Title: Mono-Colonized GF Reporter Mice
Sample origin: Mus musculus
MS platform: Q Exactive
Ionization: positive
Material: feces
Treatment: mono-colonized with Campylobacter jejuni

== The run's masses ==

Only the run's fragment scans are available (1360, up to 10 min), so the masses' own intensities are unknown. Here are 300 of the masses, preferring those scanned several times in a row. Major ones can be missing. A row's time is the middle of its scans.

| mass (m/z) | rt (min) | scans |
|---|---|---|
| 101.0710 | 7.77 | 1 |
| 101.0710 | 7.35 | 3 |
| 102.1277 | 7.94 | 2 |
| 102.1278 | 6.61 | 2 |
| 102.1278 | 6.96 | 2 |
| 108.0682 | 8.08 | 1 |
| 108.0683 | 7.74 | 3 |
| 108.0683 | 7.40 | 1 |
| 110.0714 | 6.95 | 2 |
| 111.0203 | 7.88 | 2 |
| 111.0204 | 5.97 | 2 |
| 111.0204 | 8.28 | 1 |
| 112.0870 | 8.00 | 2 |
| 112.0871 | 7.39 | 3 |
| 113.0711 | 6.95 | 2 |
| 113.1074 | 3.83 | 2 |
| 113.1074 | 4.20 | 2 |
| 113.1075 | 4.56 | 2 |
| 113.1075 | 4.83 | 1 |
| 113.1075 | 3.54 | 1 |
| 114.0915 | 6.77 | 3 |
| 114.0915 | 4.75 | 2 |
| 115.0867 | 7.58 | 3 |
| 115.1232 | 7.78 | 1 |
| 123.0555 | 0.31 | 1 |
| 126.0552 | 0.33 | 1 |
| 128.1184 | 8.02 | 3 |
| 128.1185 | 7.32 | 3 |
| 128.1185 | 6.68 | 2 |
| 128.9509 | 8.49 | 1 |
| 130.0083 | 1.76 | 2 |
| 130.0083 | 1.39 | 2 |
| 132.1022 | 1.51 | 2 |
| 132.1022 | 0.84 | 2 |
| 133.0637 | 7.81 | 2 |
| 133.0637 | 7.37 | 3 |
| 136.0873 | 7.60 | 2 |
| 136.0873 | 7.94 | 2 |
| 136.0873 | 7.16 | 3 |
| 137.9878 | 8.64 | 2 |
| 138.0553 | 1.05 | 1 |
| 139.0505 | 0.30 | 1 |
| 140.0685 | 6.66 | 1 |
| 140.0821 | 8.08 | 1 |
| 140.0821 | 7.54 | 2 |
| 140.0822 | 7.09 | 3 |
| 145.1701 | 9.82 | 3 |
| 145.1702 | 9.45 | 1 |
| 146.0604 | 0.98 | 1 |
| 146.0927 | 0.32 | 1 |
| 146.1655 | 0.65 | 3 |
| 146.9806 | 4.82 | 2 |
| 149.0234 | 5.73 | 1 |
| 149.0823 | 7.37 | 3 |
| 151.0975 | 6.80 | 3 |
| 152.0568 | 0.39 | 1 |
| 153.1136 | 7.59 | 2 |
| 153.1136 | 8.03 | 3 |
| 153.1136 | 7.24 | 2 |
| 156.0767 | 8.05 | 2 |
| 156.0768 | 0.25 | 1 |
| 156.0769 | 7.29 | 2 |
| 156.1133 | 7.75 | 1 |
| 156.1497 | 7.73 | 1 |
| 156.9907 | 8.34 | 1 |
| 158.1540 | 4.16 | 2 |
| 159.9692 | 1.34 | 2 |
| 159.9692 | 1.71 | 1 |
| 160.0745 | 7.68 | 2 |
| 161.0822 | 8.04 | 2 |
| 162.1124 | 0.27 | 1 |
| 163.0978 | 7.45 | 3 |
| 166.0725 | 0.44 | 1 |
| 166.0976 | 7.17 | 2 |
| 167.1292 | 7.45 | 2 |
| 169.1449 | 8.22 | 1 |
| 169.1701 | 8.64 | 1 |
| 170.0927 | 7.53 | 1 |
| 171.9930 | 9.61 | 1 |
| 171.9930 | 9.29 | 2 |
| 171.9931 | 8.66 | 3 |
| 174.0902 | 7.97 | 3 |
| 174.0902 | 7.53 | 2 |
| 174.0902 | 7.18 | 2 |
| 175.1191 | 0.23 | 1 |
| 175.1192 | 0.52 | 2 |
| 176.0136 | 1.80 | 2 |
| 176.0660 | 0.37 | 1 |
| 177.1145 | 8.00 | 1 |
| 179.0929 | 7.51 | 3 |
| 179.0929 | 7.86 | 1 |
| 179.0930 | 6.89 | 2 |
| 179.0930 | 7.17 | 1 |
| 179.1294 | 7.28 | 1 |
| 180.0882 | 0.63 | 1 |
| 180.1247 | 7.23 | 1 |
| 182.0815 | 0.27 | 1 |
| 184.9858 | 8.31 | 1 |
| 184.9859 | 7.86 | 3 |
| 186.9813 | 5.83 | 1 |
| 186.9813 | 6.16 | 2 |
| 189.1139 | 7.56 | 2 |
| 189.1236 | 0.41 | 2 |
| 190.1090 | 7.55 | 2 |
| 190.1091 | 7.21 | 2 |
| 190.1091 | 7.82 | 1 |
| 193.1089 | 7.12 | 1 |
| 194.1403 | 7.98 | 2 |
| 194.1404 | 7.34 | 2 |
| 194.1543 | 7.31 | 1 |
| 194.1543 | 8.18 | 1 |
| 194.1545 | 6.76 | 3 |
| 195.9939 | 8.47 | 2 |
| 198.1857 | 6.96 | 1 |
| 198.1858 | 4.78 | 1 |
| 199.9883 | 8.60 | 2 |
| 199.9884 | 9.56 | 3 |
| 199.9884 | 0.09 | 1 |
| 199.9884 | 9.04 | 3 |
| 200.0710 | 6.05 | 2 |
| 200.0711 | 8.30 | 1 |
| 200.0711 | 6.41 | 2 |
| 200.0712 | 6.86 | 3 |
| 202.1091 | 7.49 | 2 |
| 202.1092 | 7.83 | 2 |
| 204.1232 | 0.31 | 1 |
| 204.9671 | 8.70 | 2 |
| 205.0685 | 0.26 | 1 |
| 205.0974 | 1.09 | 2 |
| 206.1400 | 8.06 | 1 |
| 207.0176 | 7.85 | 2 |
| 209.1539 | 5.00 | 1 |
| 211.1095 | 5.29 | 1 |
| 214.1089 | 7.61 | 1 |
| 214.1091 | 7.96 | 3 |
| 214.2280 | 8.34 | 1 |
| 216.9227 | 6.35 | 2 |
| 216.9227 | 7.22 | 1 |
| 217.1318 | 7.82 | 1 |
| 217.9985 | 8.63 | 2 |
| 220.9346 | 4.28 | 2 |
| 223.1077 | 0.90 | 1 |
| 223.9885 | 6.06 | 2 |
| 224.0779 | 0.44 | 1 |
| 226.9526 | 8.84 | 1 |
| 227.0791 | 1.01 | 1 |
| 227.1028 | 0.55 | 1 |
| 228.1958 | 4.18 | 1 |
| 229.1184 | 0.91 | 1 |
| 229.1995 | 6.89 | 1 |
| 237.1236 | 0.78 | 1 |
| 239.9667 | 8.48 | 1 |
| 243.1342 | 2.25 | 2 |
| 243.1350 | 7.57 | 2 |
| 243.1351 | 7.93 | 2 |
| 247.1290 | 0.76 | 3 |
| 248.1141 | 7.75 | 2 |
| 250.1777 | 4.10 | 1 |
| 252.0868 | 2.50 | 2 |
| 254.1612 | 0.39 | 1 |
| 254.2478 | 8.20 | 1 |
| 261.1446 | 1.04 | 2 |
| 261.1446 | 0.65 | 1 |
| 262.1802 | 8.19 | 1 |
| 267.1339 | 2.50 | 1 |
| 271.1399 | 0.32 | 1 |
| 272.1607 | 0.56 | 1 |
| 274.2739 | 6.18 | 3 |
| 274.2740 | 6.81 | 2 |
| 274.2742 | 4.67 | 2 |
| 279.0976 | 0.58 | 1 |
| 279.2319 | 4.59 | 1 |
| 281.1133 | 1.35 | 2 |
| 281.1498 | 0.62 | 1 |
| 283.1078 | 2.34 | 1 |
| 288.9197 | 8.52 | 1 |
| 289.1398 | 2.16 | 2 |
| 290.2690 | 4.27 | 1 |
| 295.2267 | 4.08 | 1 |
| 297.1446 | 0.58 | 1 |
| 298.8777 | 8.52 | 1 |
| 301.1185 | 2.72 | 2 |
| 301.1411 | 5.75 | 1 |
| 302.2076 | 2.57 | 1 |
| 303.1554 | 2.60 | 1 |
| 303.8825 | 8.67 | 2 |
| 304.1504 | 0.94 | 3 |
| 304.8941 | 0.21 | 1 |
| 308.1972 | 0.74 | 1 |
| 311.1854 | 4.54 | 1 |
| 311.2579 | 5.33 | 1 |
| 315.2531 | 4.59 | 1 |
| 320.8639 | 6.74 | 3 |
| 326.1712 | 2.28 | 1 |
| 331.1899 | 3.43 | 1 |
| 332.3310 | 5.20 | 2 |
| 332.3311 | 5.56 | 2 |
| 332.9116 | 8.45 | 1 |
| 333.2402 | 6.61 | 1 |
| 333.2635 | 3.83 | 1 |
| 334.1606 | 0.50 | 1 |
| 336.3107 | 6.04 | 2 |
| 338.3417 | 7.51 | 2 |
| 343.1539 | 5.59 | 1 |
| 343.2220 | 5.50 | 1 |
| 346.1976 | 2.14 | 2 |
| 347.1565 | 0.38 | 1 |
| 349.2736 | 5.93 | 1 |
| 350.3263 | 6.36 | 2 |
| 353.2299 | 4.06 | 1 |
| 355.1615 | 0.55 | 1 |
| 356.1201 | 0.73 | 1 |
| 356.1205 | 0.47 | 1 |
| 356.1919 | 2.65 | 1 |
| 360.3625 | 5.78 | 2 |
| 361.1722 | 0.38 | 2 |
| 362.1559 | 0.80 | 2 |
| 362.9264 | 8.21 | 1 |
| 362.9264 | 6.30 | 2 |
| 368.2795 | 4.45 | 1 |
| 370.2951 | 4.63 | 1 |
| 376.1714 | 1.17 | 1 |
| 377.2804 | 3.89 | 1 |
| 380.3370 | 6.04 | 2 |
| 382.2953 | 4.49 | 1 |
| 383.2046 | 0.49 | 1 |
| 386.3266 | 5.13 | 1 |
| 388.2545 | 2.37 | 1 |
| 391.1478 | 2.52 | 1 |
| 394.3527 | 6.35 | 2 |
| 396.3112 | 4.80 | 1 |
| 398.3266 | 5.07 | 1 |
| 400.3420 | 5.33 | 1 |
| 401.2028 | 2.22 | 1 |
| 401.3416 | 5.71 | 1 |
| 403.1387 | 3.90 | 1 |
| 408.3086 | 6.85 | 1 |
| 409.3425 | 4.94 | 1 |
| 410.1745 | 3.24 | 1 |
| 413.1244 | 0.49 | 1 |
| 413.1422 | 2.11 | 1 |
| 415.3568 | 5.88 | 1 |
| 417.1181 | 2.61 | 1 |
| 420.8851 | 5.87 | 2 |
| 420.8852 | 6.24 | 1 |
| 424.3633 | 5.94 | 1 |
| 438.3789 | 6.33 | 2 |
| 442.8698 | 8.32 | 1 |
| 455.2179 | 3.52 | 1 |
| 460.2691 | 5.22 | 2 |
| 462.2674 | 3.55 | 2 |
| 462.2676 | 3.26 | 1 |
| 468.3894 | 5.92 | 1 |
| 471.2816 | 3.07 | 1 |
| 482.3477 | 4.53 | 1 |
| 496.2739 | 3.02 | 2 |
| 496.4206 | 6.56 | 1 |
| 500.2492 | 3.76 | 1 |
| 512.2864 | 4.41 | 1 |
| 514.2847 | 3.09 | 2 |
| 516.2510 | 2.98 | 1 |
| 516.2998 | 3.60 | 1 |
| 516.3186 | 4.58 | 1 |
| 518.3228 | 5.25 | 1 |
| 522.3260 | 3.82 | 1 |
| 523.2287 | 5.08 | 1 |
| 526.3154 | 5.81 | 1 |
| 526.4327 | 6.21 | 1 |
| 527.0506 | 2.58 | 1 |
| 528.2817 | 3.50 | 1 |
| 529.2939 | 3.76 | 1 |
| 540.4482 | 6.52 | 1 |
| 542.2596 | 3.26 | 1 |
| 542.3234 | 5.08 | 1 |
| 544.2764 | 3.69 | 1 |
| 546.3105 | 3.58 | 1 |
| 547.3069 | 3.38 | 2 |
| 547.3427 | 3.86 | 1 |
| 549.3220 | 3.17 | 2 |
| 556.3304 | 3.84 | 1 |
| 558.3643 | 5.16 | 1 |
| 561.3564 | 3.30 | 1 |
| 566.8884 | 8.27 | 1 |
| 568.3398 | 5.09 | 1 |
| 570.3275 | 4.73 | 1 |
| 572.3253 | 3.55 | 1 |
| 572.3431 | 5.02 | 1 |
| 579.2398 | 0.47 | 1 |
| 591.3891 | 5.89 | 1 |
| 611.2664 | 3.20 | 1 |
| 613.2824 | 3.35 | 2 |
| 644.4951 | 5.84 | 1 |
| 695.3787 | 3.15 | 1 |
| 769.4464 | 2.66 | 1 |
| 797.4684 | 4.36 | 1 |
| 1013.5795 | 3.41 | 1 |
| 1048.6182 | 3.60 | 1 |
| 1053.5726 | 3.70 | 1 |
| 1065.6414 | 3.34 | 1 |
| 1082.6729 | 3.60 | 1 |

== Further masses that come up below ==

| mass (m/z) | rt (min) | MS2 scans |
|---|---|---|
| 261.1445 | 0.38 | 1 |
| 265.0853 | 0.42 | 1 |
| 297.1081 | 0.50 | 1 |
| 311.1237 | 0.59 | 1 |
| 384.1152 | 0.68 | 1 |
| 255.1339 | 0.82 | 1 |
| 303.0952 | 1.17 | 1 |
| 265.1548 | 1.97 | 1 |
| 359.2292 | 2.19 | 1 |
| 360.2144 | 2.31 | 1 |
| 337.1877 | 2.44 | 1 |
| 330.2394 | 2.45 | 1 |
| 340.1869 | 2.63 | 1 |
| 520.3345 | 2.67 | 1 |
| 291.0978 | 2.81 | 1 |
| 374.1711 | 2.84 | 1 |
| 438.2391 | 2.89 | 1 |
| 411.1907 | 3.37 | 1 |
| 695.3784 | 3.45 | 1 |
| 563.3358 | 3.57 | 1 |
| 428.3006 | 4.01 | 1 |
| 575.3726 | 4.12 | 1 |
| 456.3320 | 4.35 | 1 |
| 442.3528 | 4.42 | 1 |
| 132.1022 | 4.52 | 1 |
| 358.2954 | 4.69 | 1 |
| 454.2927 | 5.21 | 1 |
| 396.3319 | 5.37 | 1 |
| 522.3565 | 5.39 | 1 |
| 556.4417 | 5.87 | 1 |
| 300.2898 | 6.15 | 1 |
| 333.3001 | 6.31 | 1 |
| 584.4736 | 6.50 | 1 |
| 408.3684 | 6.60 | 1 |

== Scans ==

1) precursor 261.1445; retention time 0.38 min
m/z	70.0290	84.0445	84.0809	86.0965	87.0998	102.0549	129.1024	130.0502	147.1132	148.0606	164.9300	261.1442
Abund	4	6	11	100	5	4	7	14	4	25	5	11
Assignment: [M+H]+, C11H20N2O5, CC(C)CC(N)C(=O)NC(CCC(=O)O)C(=O)O, Leu-Glu [level 2] A positional isomer or stereoisomer could give the same spectrum. Compound class: Carboxylic acids and derivatives.
Fragment ions: 84.0445 C4H6NO+; 84.0809 C5H10N+; 86.0965 C5H12N+; 102.0549 C4H8NO2+; 129.1024 C6H13N2O+; 130.0502 C5H8NO3+; 147.1132 C6H15N2O2+; 148.0606 C5H10NO4+; 261.1442 precursor

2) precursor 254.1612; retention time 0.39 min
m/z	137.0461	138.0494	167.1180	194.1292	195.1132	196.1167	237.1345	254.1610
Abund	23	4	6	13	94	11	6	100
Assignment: Tentatively Verpacamide A, NC(N)=NCCCC1NC(=O)C2CCCN2C1=O or a related isomer (C11H19N5O2, [M+H]+). Class: Carboxylic acids and derivatives.
Fragment ions: 137.0461 C5H5N4O+; 167.1180 C9H15N2O+ (loss of C2H5N3O); 194.1292 C10H16N3O+ (loss of CH4N2O); 195.1132 C10H15N2O2+ (loss of CH5N3); 237.1345 C11H17N4O2+ (loss of NH3); 254.1610 precursor

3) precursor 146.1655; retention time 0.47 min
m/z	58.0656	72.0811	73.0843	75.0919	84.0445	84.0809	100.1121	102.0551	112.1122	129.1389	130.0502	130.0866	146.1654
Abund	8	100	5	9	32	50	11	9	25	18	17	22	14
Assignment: Best structure, with high confidence: spermidine, NCCCCNCCCN (C7H19N3, [M+H]+). Much of the strong signal is not assigned to this ion.

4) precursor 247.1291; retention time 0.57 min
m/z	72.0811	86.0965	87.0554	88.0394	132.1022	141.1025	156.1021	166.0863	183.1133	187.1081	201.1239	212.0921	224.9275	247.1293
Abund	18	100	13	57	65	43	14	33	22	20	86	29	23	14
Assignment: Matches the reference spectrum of aspartylleucine. Formula C10H18N2O5, ion [M+H]+, structure CC(C)CC(NC(=O)C(N)CC(=O)O)C(=O)O. A positional isomer or stereoisomer could give the same spectrum. Compound class: Carboxylic acids and derivatives.
Fragment ions: 72.0811 C4H10N+; 86.0965 C5H12N+; 87.0554 C3H7N2O+; 88.0394 C3H6NO2+; 132.1022 C6H14NO2+; 141.1025 C7H13N2O+; 156.1021 C8H14NO2+ (loss of C2H5NO3); 166.0863 C9H12NO2+; 183.1133 C9H15N2O2+ (loss of CH2O2 + H2O); 187.1081 C8H15N2O3+ (loss of C2H4O2); 201.1239 C9H17N2O3+ (loss of CH2O2); 212.0921 C10H14NO4+ (loss of H2O + NH3); 247.1293 precursor

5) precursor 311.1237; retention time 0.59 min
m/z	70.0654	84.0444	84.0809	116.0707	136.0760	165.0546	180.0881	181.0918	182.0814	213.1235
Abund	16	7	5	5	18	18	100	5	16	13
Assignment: [M+H]+ of C14H18N2O6, probably Glutamyltyrosine, NC(CCC(=O)NC(Cc1ccc(O)cc1)C(=O)O)C(=O)O.

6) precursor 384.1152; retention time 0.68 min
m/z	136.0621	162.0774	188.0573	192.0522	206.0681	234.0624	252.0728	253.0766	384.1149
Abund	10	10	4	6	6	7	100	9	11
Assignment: [M+H]+ of S-N6-succinyladenosine (C14H17N5O8); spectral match. O=C(O)CC(Nc1ncnc2c1ncn2C1OC(CO)C(O)C1O)C(=O)O. (Purine nucleosides).
Fragment ions: 136.0621 C5H6N5+ protonated adenine; 162.0774 C7H8N5+; 188.0573 C8H6N5O+; 192.0522 C7H6N5O2+; 206.0681 C8H8N5O2+; 234.0624 C9H8N5O3+; 252.0728 C9H10N5O4+; 384.1149 precursor

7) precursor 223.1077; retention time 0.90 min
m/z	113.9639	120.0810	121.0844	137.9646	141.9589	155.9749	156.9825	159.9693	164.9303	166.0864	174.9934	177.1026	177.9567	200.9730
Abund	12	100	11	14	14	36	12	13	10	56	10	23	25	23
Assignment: [M+H]+ of C11H14N2O3; probably Glycyl-phenylalanine, NCC(=O)NC(Cc1ccccc1)C(=O)O or a near isomer. Class: Carboxylic acids and derivatives.
Fragment ions: 120.0810 C8H10N+; 166.0864 C9H12NO2+ (loss of C2H3NO); 177.1026 C10H13N2O+ (loss of CH2O2)

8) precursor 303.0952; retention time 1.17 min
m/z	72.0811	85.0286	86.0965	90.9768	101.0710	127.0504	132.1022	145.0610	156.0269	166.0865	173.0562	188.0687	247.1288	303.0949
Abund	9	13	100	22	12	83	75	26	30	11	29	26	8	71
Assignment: Tentatively Asp-Phe, NC(CC(=O)O)C(=O)NC(Cc1ccccc1)C(=O)O or a related isomer (C13H16N2O5, [M+Na]+).
Fragment ions: 72.0811 C4H10N+; 85.0286 C4H5O2+; 86.0965 C5H12N+; 101.0710 C4H9N2O+; 127.0504 C5H7N2O2+; 145.0610 C5H9N2O3+; 156.0269 C4H7NNaO4+; 166.0865 C9H12NO2+; 173.0562 C6H9N2O4+; 188.0687 C9H11NNaO2+; 303.0949 precursor

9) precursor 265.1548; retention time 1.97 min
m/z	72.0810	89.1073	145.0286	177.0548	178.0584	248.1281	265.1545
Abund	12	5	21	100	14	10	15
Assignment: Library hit: Feruloylputrescine; C14H20N2O3; [M+H]+; COc1cc(C=CC(=O)NCCCCN)ccc1O. Class: Cinnamic acids and derivatives.
Fragment ions: 72.0810 C4H10N+; 89.1073 C4H13N2+; 145.0286 C9H5O2+; 177.0548 C10H9O3+ feruloyl acylium; 248.1281 C14H18NO3+ (loss of NH3); 265.1545 precursor

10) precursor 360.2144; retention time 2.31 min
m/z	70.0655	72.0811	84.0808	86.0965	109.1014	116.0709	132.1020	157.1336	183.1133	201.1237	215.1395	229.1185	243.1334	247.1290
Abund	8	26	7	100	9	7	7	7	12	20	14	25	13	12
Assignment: Tentatively Ile-Glu-Val, CCC(C)C(N)C(=O)NC(CCC(=O)O)C(=O)NC(C(=O)O)C(C)C or a related isomer (C16H29N3O6, [M+H]+).
Fragment ions: 70.0655 C4H8N+; 72.0811 C4H10N+; 84.0808 C5H10N+; 86.0965 C5H12N+; 109.1014 C8H13+; 116.0709 C5H10NO2+; 132.1020 C6H14NO2+; 157.1336 C8H17N2O+; 183.1133 C9H15N2O2+; 201.1237 C9H17N2O3+; 215.1395 C10H19N2O3+; 229.1185 C10H17N2O4+; 243.1334 C11H19N2O4+; 247.1290 C10H19N2O5+
Candidates for C16H29N3O6 [M+H]+, with the chance of each: Ile-Glu-Val, CCC(C)C(N)C(=O)NC(CCC(=O)O)C(=O)NC(C(=O)O)C(C)C (0.43); Leu-Glu-Val, CC(C)CC(N)C(=O)NC(CCC(=O)O)C(=O)NC(C(=O)O)C(C)C (0.09); none of these (0.48)

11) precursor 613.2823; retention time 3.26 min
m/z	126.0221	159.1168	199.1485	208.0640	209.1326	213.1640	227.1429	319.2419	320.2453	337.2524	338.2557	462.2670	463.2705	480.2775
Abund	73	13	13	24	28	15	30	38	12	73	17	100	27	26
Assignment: Tentatively 3-Sulfocholyltaurine, CC(CCC(=O)NCCS(=O)(=O)O)C1CCC2C3C(O)CC4CC(OS(=O)(=O)O)CCC4(C)C3CC(O)C12C or a related isomer (C26H45NO10S2, [M+NH4]+). Class: Steroids and steroid derivatives.
Fragment ions: 126.0221 C2H8NO3S+; 159.1168 C12H15+; 199.1485 C15H19+; 208.0640 C7H14NO4S+; 213.1640 C16H21+; 227.1429 C16H19O+
Candidates for C26H45NO10S2 [M+NH4]+, with the chance of each: 3-Sulfocholyltaurine, CC(CCC(=O)NCCS(=O)(=O)O)C1CCC2C3C(O)CC4CC(OS(=O)(=O)O)CCC4(C)C3CC(O)C12C (0.36); CC(CCC(=O)NCCS(=O)(=O)O)C1CCC2C3C(OS(=O)(=O)O)CC4CC(O)CCC4(C)C3CC(O)C12C (0.10); none of these (0.54)

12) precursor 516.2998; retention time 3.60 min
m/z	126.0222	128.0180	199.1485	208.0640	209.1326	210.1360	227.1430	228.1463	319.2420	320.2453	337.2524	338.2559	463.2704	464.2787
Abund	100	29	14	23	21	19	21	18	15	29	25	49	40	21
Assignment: [M+H]+ of C26H45NO7S; probably Taurocholic acid, CC(CCC(=O)NCCS(=O)(=O)O)C1CCC2C3C(O)CC4CC(O)CCC4(C)C3CC(O)C12C or a near isomer. Class: Steroids and steroid derivatives.
Fragment ions: 126.0222 C2H8NO3S+; 199.1485 C15H19+; 208.0640 C7H14NO4S+; 209.1326 C16H17+; 227.1430 C16H19O+; 319.2420 C24H31+; 337.2524 C24H33O+
Candidates for C26H45NO7S [M+H]+, with the chance of each: Taurocholic acid, CC(CCC(=O)NCCS(=O)(=O)O)C1CCC2C3C(O)CC4CC(O)CCC4(C)C3CC(O)C12C (0.12); CC(CCC(=O)NCCS(=O)(=O)O)C1CCC2C3(O)CCC4CC(O)CCC4(C)C3CC(O)C12C (0.11); CC(CCC(=O)NCCS(=O)(=O)O)C1CCC2C3C(O)CC4CC(O)CCC4(C)C3C(O)CC12C (0.04); none of these (0.73)

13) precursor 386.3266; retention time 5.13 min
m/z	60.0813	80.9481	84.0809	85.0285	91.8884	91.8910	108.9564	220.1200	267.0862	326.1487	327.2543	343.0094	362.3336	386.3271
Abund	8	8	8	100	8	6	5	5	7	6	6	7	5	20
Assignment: CAR 15:0, C22H43NO4, [M+H]+; acylcarnitine by its class-specific fragments.
Fragment ions: 60.0813 C3H10N+; 84.0809 C5H10N+; 85.0285 C4H5O2+; 327.2543 C19H35O4+ (loss of C3H9N); 386.3271 precursor

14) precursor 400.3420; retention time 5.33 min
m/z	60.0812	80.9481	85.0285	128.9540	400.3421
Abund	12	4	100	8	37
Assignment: [M+H]+ of CAR 16:0, C23H45NO4 (rule-based lipid annotation).
Fragment ions: 60.0812 C3H10N+; 85.0285 C4H5O2+; 400.3421 precursor

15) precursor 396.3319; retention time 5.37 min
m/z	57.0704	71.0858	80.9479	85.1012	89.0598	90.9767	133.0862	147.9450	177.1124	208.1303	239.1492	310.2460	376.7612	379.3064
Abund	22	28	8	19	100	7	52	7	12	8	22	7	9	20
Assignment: Tentatively 2-[2-[2-[2-(2-decoxyethoxy)ethoxy]ethoxy]ethoxy]ethanol, CCCCCCCCCCOCCOCCOCCOCCOCCO or a related isomer (C20H42O6, [M+NH4]+). Class: Organooxygen compounds.
Fragment ions: 57.0704 C4H9+; 71.0858 C5H11+; 85.1012 C6H13+; 89.0598 C4H9O2+; 133.0862 C6H13O3+; 177.1124 C8H17O4+; 239.1492 C10H23O6+; 379.3064 C20H43O6+ (loss of NH3)

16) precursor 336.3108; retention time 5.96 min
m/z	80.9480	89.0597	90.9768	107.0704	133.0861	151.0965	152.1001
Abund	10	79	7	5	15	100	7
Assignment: [M+NH4]+ of C18H38O4; probably Triethylene Glycol Monododecyl Ether, CCCCCCCCCCCCOCCOCCOCCO or a near isomer. Class: Organooxygen compounds.
Fragment ions: 107.0704 C4H11O3+; 151.0965 C6H15O4+

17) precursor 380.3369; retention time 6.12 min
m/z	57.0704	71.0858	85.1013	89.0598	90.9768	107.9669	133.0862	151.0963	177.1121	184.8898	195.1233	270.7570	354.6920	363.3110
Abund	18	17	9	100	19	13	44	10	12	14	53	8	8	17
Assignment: [M+NH4]+ of C20H42O5; probably 3,6,9,12-Tetraoxatetracosan-1-ol, CCCCCCCCCCCCOCCOCCOCCOCCO or a near isomer.
Fragment ions: 57.0704 C4H9+; 71.0858 C5H11+; 85.1013 C6H13+; 151.0963 C6H15O4+; 195.1233 C8H19O5+; 363.3110 C20H43O5+ (loss of NH3)

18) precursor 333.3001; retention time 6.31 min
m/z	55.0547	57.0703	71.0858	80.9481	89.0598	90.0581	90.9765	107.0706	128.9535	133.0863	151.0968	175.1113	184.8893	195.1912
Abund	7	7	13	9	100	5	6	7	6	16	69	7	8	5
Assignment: Tentatively 2-[2-(2-tridecoxyethoxy)ethoxy]ethanol, CCCCCCCCCCCCCOCCOCCOCCO or a related isomer (C19H40O4, [M+H]+). Class: Organooxygen compounds.
Fragment ions: 55.0547 C4H7+; 57.0703 C4H9+; 71.0858 C5H11+; 107.0706 C4H11O3+; 151.0968 C6H15O4+

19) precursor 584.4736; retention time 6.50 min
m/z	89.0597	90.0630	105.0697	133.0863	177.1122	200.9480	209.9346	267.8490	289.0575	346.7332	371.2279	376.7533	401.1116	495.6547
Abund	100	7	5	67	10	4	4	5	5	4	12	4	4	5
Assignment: Tentatively CCCCCCCCCCCCCCOCCOCCOCCOCCOCCOCCOCCOCCO or a related isomer (C30H62O9, [M+NH4]+).
Fragment ions: 89.0597 C4H9O2+; 105.0697 C8H9+; 133.0863 C6H13O3+; 177.1122 C8H17O4+; 371.2279 C16H35O9+

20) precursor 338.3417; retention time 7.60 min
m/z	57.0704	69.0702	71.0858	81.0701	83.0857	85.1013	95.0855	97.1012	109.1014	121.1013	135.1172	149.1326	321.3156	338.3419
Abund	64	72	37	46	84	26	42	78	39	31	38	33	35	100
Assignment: [M+H]+ of FA 22:1 amide, C22H43NO; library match, given at the level the spectrum supports.
Fragment ions: 57.0704 C4H9+; 69.0702 C5H9+; 71.0858 C5H11+; 81.0701 C6H9+; 83.0857 C6H11+; 85.1013 C6H13+; 95.0855 C7H11+; 97.1012 C7H13+; 109.1014 C8H13+; 121.1013 C9H13+; 135.1172 C10H15+; 149.1326 C11H17+; 321.3156 C22H41O+ (loss of NH3); 338.3419 precursor

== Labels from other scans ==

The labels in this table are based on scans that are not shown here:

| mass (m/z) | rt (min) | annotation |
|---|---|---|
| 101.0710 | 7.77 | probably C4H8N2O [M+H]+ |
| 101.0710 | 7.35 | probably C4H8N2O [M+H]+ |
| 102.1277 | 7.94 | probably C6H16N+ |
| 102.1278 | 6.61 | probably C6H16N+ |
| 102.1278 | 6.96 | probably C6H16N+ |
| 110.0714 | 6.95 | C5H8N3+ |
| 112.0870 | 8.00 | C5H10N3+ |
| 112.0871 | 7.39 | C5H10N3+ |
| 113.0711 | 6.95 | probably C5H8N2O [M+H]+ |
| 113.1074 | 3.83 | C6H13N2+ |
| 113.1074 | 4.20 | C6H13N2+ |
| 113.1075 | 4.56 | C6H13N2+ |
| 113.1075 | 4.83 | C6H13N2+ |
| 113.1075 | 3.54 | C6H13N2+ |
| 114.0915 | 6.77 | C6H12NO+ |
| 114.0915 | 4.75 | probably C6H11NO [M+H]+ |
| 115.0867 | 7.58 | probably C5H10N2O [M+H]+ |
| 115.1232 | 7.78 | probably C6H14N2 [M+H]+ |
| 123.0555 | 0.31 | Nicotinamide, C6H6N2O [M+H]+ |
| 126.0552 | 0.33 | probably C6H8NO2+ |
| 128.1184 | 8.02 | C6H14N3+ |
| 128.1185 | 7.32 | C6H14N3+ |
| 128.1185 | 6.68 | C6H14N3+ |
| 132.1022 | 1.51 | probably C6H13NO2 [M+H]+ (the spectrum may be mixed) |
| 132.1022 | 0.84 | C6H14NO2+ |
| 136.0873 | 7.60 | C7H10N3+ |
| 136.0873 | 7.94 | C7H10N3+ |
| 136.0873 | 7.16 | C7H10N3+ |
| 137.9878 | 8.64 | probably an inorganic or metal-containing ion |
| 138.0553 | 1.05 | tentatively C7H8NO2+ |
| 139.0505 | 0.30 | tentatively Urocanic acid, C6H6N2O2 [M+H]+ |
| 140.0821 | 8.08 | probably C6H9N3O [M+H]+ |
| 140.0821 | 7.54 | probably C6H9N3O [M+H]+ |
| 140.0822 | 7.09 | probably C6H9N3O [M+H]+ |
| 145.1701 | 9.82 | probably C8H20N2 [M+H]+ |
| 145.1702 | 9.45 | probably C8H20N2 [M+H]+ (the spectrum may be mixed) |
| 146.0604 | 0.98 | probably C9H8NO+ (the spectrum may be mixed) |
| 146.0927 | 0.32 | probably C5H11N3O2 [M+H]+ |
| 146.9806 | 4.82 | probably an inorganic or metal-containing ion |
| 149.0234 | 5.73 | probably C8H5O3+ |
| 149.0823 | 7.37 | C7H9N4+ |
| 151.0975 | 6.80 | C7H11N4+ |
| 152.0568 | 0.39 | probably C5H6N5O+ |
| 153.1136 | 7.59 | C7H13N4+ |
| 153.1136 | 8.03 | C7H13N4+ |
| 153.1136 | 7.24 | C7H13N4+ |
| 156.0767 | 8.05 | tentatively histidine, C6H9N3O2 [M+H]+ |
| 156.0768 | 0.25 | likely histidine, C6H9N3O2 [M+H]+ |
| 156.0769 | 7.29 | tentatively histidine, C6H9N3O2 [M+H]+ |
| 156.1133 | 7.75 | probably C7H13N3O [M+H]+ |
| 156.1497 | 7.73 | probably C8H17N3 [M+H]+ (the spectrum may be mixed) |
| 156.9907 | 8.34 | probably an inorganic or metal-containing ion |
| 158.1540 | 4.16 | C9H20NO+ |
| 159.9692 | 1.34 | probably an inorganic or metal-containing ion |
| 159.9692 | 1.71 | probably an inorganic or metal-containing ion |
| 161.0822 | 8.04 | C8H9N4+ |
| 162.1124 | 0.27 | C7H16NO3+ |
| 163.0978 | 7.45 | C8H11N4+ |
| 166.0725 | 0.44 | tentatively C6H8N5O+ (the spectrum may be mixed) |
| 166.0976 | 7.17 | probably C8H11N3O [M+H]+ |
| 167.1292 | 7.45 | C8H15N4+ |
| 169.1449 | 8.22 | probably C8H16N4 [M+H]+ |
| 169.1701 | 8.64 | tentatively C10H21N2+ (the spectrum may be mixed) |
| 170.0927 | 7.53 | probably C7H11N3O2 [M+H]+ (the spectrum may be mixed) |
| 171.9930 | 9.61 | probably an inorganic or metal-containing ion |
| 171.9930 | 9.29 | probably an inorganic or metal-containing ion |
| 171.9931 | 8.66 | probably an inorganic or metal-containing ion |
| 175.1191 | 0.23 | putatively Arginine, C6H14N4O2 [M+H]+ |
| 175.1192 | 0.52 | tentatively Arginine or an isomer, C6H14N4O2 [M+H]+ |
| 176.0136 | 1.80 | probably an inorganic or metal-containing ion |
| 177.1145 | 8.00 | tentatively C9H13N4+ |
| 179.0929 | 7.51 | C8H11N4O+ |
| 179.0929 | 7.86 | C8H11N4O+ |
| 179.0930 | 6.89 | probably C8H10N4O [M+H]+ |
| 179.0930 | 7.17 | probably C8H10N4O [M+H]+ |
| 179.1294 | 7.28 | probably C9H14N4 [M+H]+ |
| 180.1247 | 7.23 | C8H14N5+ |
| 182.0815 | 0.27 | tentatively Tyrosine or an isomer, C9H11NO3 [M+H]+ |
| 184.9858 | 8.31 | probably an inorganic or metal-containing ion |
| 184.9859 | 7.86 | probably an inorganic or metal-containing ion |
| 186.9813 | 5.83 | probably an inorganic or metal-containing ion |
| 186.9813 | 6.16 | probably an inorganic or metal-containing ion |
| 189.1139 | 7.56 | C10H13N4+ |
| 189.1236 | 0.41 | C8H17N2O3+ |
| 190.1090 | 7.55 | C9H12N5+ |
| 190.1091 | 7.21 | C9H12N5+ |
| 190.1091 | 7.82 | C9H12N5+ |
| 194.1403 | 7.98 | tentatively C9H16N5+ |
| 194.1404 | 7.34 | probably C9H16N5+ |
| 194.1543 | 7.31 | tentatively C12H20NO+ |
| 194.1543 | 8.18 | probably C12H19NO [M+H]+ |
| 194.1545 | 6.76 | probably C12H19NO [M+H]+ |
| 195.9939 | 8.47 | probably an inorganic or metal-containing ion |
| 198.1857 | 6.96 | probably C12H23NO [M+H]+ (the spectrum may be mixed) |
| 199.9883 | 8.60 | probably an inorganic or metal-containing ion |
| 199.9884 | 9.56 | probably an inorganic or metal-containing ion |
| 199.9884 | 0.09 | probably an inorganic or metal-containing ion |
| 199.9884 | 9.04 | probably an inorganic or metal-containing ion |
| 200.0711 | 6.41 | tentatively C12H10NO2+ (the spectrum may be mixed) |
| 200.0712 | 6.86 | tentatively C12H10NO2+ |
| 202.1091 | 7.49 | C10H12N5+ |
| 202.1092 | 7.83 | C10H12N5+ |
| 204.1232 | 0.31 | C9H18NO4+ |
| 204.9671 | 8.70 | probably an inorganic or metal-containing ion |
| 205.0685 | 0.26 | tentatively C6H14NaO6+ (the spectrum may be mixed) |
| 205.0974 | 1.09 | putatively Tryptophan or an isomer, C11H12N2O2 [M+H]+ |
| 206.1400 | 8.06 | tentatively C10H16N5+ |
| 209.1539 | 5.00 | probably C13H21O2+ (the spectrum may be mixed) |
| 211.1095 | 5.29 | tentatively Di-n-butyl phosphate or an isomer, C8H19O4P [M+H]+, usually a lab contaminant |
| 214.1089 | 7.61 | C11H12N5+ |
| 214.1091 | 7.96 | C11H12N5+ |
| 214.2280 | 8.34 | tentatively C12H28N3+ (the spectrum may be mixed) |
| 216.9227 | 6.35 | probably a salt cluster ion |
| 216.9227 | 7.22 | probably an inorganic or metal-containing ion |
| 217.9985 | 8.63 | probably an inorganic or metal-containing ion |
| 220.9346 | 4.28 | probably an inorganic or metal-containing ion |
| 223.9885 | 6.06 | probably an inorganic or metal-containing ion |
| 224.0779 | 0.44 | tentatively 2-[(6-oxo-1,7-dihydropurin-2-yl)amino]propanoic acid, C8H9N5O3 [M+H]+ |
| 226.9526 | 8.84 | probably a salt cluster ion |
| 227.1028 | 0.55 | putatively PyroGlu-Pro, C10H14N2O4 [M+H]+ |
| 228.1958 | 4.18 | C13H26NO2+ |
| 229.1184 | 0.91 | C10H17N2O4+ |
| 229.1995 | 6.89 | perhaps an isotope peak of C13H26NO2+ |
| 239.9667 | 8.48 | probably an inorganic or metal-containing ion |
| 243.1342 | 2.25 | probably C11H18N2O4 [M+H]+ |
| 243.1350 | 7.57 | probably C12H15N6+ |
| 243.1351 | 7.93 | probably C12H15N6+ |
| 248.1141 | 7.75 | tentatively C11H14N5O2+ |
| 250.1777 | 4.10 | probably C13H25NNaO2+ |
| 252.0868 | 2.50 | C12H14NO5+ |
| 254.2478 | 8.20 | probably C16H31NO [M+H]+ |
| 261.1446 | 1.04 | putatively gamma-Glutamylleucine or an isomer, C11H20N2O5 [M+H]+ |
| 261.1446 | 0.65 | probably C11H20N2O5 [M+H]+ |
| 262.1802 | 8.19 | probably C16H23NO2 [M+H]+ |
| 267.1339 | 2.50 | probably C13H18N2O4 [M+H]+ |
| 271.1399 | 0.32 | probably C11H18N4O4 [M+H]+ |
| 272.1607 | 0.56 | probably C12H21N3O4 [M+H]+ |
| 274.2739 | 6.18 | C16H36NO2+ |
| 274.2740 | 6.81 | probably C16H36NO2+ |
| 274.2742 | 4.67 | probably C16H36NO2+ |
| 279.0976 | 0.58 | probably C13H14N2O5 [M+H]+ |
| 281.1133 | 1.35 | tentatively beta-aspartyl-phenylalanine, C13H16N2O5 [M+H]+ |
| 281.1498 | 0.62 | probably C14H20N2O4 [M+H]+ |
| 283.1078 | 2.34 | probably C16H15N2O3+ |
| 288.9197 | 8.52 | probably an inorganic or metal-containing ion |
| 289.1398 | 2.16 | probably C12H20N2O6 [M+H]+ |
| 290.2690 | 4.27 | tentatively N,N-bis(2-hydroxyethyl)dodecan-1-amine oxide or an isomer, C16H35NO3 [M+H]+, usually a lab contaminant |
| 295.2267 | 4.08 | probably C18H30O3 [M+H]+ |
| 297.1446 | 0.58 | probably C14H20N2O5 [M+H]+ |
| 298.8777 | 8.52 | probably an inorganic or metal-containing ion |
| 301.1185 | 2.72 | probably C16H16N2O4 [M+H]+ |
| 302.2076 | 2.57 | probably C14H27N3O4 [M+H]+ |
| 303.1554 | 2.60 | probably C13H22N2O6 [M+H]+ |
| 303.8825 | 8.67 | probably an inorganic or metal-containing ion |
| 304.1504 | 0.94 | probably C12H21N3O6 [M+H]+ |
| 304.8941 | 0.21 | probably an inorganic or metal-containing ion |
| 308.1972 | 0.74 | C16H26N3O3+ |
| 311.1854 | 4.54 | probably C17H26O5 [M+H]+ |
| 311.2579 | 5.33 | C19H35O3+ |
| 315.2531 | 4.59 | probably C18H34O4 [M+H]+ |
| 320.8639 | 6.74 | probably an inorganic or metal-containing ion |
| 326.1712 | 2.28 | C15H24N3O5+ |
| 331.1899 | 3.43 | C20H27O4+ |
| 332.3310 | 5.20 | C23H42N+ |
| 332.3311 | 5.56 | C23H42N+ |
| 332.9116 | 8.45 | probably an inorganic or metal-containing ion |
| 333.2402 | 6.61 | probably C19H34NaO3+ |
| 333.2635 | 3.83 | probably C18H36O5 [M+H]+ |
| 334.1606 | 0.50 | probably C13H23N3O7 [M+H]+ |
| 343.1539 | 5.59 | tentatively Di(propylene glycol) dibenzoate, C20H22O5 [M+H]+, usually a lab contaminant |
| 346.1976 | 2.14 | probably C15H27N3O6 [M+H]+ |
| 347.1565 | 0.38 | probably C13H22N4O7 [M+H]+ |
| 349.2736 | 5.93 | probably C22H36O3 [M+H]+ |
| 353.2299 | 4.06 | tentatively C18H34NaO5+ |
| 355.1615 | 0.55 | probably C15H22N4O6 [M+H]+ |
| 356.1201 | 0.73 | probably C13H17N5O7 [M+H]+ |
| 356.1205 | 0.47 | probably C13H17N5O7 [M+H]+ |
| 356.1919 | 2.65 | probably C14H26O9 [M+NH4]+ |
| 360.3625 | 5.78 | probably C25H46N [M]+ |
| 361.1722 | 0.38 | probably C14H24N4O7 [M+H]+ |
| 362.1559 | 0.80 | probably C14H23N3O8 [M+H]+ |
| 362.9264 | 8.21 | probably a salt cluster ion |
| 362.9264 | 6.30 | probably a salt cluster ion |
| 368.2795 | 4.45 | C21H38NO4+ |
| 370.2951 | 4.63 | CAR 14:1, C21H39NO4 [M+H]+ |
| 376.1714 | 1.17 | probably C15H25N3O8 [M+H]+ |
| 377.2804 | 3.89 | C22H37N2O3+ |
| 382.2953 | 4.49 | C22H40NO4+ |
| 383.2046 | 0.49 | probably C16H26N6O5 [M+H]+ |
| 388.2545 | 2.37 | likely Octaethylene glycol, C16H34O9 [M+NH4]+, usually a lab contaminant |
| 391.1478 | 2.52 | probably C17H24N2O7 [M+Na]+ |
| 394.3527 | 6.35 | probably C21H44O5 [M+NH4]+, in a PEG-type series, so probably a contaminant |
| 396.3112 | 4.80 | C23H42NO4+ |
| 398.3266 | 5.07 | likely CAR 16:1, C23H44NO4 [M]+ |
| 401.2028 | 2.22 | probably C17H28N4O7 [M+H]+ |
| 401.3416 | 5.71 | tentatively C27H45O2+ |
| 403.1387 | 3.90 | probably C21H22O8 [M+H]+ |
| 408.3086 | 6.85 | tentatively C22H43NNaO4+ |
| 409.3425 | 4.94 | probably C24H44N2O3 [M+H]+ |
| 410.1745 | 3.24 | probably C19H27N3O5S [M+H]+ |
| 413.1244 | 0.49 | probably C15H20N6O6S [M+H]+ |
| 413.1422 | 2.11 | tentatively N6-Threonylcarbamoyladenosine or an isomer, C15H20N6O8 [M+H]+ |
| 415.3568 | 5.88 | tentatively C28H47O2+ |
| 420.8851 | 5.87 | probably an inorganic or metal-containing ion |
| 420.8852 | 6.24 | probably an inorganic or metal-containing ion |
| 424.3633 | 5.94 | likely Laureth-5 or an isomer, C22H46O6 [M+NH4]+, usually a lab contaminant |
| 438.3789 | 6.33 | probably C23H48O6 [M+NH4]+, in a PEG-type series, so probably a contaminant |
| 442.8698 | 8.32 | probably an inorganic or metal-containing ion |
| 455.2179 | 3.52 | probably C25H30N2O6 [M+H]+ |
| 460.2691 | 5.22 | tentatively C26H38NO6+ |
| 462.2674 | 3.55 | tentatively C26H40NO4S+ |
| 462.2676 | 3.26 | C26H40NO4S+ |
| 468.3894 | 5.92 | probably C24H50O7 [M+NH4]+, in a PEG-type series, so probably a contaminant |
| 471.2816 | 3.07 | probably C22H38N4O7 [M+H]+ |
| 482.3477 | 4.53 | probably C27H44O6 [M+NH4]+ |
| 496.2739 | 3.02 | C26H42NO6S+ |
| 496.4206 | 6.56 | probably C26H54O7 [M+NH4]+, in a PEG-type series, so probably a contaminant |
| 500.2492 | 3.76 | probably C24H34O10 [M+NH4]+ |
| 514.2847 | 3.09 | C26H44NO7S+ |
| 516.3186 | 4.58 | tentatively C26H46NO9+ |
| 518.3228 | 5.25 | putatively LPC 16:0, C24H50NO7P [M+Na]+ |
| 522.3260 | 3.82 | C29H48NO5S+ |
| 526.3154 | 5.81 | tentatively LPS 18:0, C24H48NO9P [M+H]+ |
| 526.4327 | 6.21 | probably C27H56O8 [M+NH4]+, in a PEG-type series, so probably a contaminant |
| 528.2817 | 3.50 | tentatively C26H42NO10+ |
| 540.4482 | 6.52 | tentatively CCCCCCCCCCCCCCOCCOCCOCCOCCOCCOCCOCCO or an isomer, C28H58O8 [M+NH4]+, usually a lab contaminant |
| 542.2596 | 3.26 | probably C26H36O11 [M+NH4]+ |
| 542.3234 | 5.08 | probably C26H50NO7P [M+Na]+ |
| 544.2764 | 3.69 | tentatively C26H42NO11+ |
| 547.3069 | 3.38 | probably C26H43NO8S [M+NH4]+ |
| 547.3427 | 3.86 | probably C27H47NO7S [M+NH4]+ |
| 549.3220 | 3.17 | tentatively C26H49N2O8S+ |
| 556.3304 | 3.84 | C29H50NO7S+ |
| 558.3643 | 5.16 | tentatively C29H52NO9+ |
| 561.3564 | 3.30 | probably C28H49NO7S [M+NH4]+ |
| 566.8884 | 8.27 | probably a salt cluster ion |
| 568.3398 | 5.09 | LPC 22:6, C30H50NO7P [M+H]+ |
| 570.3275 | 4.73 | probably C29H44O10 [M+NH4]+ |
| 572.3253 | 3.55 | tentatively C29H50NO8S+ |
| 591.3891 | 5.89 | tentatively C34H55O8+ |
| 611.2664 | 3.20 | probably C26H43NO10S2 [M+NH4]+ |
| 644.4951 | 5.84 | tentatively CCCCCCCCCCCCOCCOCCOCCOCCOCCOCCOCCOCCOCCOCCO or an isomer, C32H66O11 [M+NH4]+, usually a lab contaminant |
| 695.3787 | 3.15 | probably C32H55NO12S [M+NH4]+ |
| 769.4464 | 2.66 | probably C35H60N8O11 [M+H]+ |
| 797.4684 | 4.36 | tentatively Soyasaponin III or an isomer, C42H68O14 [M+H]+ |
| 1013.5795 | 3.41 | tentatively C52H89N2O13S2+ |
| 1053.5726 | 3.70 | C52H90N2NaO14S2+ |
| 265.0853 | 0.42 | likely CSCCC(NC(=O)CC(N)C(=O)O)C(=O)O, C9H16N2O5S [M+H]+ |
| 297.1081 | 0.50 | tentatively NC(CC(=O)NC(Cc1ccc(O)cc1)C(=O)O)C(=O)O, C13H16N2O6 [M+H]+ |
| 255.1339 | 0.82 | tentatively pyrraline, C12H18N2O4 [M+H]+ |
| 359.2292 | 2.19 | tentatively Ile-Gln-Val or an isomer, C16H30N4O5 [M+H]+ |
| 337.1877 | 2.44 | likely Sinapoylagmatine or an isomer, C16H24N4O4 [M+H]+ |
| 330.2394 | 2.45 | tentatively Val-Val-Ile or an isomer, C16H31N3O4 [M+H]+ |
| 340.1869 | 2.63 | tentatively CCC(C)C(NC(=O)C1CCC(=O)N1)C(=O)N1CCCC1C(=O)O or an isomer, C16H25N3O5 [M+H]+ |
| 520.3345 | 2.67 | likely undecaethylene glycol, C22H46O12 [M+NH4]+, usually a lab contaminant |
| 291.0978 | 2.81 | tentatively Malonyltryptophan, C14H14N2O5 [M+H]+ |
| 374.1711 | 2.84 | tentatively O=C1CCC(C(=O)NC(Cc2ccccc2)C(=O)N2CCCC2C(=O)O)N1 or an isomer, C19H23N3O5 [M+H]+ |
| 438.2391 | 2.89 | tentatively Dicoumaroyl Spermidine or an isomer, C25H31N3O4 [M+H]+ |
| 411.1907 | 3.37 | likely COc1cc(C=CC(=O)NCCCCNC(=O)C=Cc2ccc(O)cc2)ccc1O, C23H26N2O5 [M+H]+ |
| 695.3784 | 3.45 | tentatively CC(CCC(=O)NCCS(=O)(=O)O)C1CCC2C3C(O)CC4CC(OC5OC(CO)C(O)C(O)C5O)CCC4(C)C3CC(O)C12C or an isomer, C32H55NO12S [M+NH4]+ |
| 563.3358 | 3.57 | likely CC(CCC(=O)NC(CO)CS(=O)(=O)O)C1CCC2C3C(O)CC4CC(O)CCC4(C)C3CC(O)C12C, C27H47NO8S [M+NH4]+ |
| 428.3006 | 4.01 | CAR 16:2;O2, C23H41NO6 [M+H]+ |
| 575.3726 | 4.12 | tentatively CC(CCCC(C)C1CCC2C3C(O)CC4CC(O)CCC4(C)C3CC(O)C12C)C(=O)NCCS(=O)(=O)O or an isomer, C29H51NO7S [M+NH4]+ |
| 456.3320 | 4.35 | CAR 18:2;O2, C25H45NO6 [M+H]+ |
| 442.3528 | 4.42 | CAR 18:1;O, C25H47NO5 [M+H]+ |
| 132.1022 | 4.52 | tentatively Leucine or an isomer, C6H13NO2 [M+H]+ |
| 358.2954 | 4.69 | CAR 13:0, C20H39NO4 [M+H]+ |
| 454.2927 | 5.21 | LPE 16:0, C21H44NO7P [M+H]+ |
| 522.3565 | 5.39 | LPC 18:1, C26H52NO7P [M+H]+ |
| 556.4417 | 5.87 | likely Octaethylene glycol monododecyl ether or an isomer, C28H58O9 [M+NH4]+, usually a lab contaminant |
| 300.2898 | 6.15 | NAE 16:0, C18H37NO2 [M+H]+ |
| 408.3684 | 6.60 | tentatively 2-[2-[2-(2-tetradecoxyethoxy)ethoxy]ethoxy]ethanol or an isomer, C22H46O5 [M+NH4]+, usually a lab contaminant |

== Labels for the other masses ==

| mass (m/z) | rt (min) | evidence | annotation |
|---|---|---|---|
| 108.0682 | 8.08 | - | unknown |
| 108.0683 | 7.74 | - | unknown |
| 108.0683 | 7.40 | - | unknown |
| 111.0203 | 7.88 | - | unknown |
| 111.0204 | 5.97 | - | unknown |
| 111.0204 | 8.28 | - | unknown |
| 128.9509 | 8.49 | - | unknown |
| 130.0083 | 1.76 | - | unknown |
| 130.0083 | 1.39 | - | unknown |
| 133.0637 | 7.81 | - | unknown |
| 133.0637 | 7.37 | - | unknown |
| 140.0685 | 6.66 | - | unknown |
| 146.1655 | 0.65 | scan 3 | likely spermidine, C7H19N3 [M+H]+ (the spectrum may be mixed) |
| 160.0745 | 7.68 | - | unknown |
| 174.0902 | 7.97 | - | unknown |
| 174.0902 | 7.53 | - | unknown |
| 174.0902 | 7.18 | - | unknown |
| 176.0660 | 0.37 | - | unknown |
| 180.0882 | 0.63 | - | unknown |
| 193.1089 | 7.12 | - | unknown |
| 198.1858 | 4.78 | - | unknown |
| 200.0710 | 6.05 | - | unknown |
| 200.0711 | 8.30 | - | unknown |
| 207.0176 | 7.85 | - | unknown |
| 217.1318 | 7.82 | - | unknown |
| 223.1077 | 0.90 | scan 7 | likely Glycyl-phenylalanine or an isomer, C11H14N2O3 [M+H]+ |
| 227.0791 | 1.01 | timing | probably [M+Na]+ of the molecule that gives 205.0974 (putatively Tryptophan or an isomer) |
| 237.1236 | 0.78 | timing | probably [M+H-H2O]+ of the molecule that gives 255.1339 (tentatively pyrraline) |
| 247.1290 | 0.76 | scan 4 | putatively aspartylleucine or an isomer, C10H18N2O5 [M+H]+ |
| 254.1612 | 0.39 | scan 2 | tentatively Verpacamide A or an isomer, C11H19N5O2 [M+H]+ |
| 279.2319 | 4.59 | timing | probably [M+H-2H2O]+ of the molecule that gives 315.2531 (C18H34O4) |
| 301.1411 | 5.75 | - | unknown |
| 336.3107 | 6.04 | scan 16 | likely Triethylene Glycol Monododecyl Ether or an isomer, C18H38O4 [M+NH4]+, usually a lab contaminant |
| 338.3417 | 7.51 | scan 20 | putatively FA 22:1 amide, C22H43NO [M+H]+, usually a lab contaminant |
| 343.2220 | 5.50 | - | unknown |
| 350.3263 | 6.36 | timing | probably [M+NH4]+ of the molecule that gives 333.3001 (tentatively 2-[2-(2-tridecoxyethoxy)ethoxy]ethanol or an isomer), usually a lab contaminant |
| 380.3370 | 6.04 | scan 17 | likely 3,6,9,12-Tetraoxatetracosan-1-ol or an isomer, C20H42O5 [M+NH4]+, usually a lab contaminant |
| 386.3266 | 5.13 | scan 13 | CAR 15:0, C22H43NO4 [M+H]+ |
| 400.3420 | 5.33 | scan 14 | CAR 16:0, C23H45NO4 [M+H]+ |
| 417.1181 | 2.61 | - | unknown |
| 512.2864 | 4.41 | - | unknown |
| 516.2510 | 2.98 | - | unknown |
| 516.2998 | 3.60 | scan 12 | likely Taurocholic acid or an isomer, C26H45NO7S [M+H]+ |
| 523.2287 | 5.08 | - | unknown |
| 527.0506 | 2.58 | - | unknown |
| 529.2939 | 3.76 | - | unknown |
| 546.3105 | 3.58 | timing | probably [M+H]+ of the molecule that gives 563.3358 (C27H47NO8S) |
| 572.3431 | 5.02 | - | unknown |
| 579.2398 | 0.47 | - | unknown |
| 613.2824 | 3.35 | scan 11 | tentatively 3-Sulfocholyltaurine or an isomer, C26H45NO10S2 [M+NH4]+ |
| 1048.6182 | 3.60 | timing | probably [2M+NH4]+ of the molecule that gives 516.2998 (likely Taurocholic acid or an isomer) |
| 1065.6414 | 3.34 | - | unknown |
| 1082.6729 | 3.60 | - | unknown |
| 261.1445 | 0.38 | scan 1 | putatively Leu-Glu or an isomer, C11H20N2O5 [M+H]+ |
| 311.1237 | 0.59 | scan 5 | likely Glutamyltyrosine, C14H18N2O6 [M+H]+ |
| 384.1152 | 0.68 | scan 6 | putatively S-N6-succinyladenosine, C14H17N5O8 [M+H]+ |
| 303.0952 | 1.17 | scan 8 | tentatively Asp-Phe or an isomer, C13H16N2O5 [M+Na]+ |
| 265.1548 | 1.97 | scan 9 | putatively Feruloylputrescine, C14H20N2O3 [M+H]+ |
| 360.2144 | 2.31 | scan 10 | tentatively Ile-Glu-Val or an isomer, C16H29N3O6 [M+H]+ |
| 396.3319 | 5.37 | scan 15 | tentatively 2-[2-[2-[2-(2-decoxyethoxy)ethoxy]ethoxy]ethoxy]ethanol or an isomer, C20H42O6 [M+NH4]+, usually a lab contaminant |
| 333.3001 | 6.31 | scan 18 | tentatively 2-[2-(2-tridecoxyethoxy)ethoxy]ethanol or an isomer, C19H40O4 [M+H]+, usually a lab contaminant |
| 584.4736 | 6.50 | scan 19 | tentatively CCCCCCCCCCCCCCOCCOCCOCCOCCOCCOCCOCCOCCO or an isomer, C30H62O9 [M+NH4]+, usually a lab contaminant |

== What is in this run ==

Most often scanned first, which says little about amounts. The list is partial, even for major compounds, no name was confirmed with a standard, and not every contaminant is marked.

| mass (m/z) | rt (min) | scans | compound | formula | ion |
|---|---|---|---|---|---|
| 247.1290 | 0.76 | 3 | putatively aspartylleucine or an isomer | C10H18N2O5 | [M+H]+ |
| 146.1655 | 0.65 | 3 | likely spermidine (the spectrum may be mixed) | C7H19N3 | [M+H]+ |
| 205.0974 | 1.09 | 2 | putatively Tryptophan or an isomer | C11H12N2O2 | [M+H]+ |
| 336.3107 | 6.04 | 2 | likely Triethylene Glycol Monododecyl Ether or an isomer, usually a lab contaminant | C18H38O4 | [M+NH4]+ |
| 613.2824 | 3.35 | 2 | tentatively 3-Sulfocholyltaurine or an isomer | C26H45NO10S2 | [M+NH4]+ |
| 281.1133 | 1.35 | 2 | tentatively beta-aspartyl-phenylalanine | C13H16N2O5 | [M+H]+ |
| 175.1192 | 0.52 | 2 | tentatively Arginine or an isomer | C6H14N4O2 | [M+H]+ |
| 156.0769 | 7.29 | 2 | tentatively histidine | C6H9N3O2 | [M+H]+ |
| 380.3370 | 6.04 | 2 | likely 3,6,9,12-Tetraoxatetracosan-1-ol or an isomer, usually a lab contaminant | C20H42O5 | [M+NH4]+ |
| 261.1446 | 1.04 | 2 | putatively gamma-Glutamylleucine or an isomer | C11H20N2O5 | [M+H]+ |
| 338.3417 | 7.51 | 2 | putatively FA 22:1 amide, usually a lab contaminant | C22H43NO | [M+H]+ |
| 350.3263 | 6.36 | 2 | tentatively 2-[2-(2-tridecoxyethoxy)ethoxy]ethanol or an isomer, usually a lab contaminant | C19H40O4 | probably [M+NH4]+ |
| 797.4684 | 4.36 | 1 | tentatively Soyasaponin III or an isomer | C42H68O14 | [M+H]+ |
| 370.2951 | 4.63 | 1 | CAR 14:1 | C21H39NO4 | [M+H]+ |
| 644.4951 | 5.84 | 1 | tentatively CCCCCCCCCCCCOCCOCCOCCOCCOCCOCCOCCOCCOCCOCCO or an isomer, usually a lab contaminant | C32H66O11 | [M+NH4]+ |
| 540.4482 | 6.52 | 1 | tentatively CCCCCCCCCCCCCCOCCOCCOCCOCCOCCOCCOCCO or an isomer, usually a lab contaminant | C28H58O8 | [M+NH4]+ |
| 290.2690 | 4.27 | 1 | tentatively N,N-bis(2-hydroxyethyl)dodecan-1-amine oxide or an isomer, usually a lab contaminant | C16H35NO3 | [M+H]+ |
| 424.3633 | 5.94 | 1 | likely Laureth-5 or an isomer, usually a lab contaminant | C22H46O6 | [M+NH4]+ |
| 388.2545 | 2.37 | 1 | likely Octaethylene glycol, usually a lab contaminant | C16H34O9 | [M+NH4]+ |
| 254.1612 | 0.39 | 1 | tentatively Verpacamide A or an isomer | C11H19N5O2 | [M+H]+ |
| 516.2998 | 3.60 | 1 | likely Taurocholic acid or an isomer | C26H45NO7S | [M+H]+ |
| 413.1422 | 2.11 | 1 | tentatively N6-Threonylcarbamoyladenosine or an isomer | C15H20N6O8 | [M+H]+ |
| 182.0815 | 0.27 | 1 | tentatively Tyrosine or an isomer | C9H11NO3 | [M+H]+ |
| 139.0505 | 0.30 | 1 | tentatively Urocanic acid | C6H6N2O2 | [M+H]+ |
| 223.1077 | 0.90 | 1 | likely Glycyl-phenylalanine or an isomer | C11H14N2O3 | [M+H]+ |
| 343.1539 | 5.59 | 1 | tentatively Di(propylene glycol) dibenzoate, usually a lab contaminant | C20H22O5 | [M+H]+ |
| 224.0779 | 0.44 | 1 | tentatively 2-[(6-oxo-1,7-dihydropurin-2-yl)amino]propanoic acid | C8H9N5O3 | [M+H]+ |
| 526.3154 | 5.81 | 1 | tentatively LPS 18:0 | C24H48NO9P | [M+H]+ |
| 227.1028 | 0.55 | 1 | putatively PyroGlu-Pro | C10H14N2O4 | [M+H]+ |
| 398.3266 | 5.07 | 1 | likely CAR 16:1 | C23H44NO4 | [M]+ |
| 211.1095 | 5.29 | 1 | tentatively Di-n-butyl phosphate or an isomer, usually a lab contaminant | C8H19O4P | [M+H]+ |
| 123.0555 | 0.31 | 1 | Nicotinamide | C6H6N2O | [M+H]+ |
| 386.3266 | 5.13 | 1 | CAR 15:0 | C22H43NO4 | [M+H]+ |
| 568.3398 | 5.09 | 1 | LPC 22:6 | C30H50NO7P | [M+H]+ |
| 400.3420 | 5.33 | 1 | CAR 16:0 | C23H45NO4 | [M+H]+ |
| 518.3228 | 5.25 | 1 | putatively LPC 16:0 | C24H50NO7P | [M+Na]+ |
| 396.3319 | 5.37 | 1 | tentatively 2-[2-[2-[2-(2-decoxyethoxy)ethoxy]ethoxy]ethoxy]ethanol or an isomer, usually a lab contaminant | C20H42O6 | [M+NH4]+ |
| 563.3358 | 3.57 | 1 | likely CC(CCC(=O)NC(CO)CS(=O)(=O)O)C1CCC2C3C(O)CC4CC(O)CCC4(C)C3CC(O)C12C | C27H47NO8S | [M+NH4]+ |
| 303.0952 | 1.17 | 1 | tentatively Asp-Phe or an isomer | C13H16N2O5 | [M+Na]+ |
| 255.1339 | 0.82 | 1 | tentatively pyrraline | C12H18N2O4 | [M+H]+ |
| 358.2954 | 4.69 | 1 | CAR 13:0 | C20H39NO4 | [M+H]+ |
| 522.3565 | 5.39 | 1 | LPC 18:1 | C26H52NO7P | [M+H]+ |
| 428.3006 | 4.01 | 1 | CAR 16:2;O2 | C23H41NO6 | [M+H]+ |
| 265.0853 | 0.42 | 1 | likely CSCCC(NC(=O)CC(N)C(=O)O)C(=O)O | C9H16N2O5S | [M+H]+ |
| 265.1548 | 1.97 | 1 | putatively Feruloylputrescine | C14H20N2O3 | [M+H]+ |
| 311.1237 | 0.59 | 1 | likely Glutamyltyrosine | C14H18N2O6 | [M+H]+ |
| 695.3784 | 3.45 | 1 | tentatively CC(CCC(=O)NCCS(=O)(=O)O)C1CCC2C3C(O)CC4CC(OC5OC(CO)C(O)C(O)C5O)CCC4(C)C3CC(O)C12C or an isomer | C32H55NO12S | [M+NH4]+ |
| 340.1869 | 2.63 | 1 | tentatively CCC(C)C(NC(=O)C1CCC(=O)N1)C(=O)N1CCCC1C(=O)O or an isomer | C16H25N3O5 | [M+H]+ |
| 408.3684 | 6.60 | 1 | tentatively 2-[2-[2-(2-tetradecoxyethoxy)ethoxy]ethoxy]ethanol or an isomer, usually a lab contaminant | C22H46O5 | [M+NH4]+ |
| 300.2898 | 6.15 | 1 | NAE 16:0 | C18H37NO2 | [M+H]+ |
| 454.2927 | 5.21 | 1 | LPE 16:0 | C21H44NO7P | [M+H]+ |
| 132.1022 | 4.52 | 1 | tentatively Leucine or an isomer | C6H13NO2 | [M+H]+ |
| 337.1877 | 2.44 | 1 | likely Sinapoylagmatine or an isomer | C16H24N4O4 | [M+H]+ |
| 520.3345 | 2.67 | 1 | likely undecaethylene glycol, usually a lab contaminant | C22H46O12 | [M+NH4]+ |
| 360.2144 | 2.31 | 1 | tentatively Ile-Glu-Val or an isomer | C16H29N3O6 | [M+H]+ |
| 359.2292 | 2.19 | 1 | tentatively Ile-Gln-Val or an isomer | C16H30N4O5 | [M+H]+ |
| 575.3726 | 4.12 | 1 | tentatively CC(CCCC(C)C1CCC2C3C(O)CC4CC(O)CCC4(C)C3CC(O)C12C)C(=O)NCCS(=O)(=O)O or an isomer | C29H51NO7S | [M+NH4]+ |
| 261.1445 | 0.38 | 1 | putatively Leu-Glu or an isomer | C11H20N2O5 | [M+H]+ |
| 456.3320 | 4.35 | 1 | CAR 18:2;O2 | C25H45NO6 | [M+H]+ |
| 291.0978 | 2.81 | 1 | tentatively Malonyltryptophan | C14H14N2O5 | [M+H]+ |
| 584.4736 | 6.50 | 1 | tentatively CCCCCCCCCCCCCCOCCOCCOCCOCCOCCOCCOCCOCCO or an isomer, usually a lab contaminant | C30H62O9 | [M+NH4]+ |
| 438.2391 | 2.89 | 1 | tentatively Dicoumaroyl Spermidine or an isomer | C25H31N3O4 | [M+H]+ |
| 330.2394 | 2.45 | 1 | tentatively Val-Val-Ile or an isomer | C16H31N3O4 | [M+H]+ |
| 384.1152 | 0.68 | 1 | putatively S-N6-succinyladenosine | C14H17N5O8 | [M+H]+ |
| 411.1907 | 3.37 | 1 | likely COc1cc(C=CC(=O)NCCCCNC(=O)C=Cc2ccc(O)cc2)ccc1O | C23H26N2O5 | [M+H]+ |
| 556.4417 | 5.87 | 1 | likely Octaethylene glycol monododecyl ether or an isomer, usually a lab contaminant | C28H58O9 | [M+NH4]+ |
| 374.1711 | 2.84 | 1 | tentatively O=C1CCC(C(=O)NC(Cc2ccccc2)C(=O)N2CCCC2C(=O)O)N1 or an isomer | C19H23N3O5 | [M+H]+ |
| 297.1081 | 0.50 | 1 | tentatively NC(CC(=O)NC(Cc1ccc(O)cc1)C(=O)O)C(=O)O | C13H16N2O6 | [M+H]+ |
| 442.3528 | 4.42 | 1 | CAR 18:1;O | C25H47NO5 | [M+H]+ |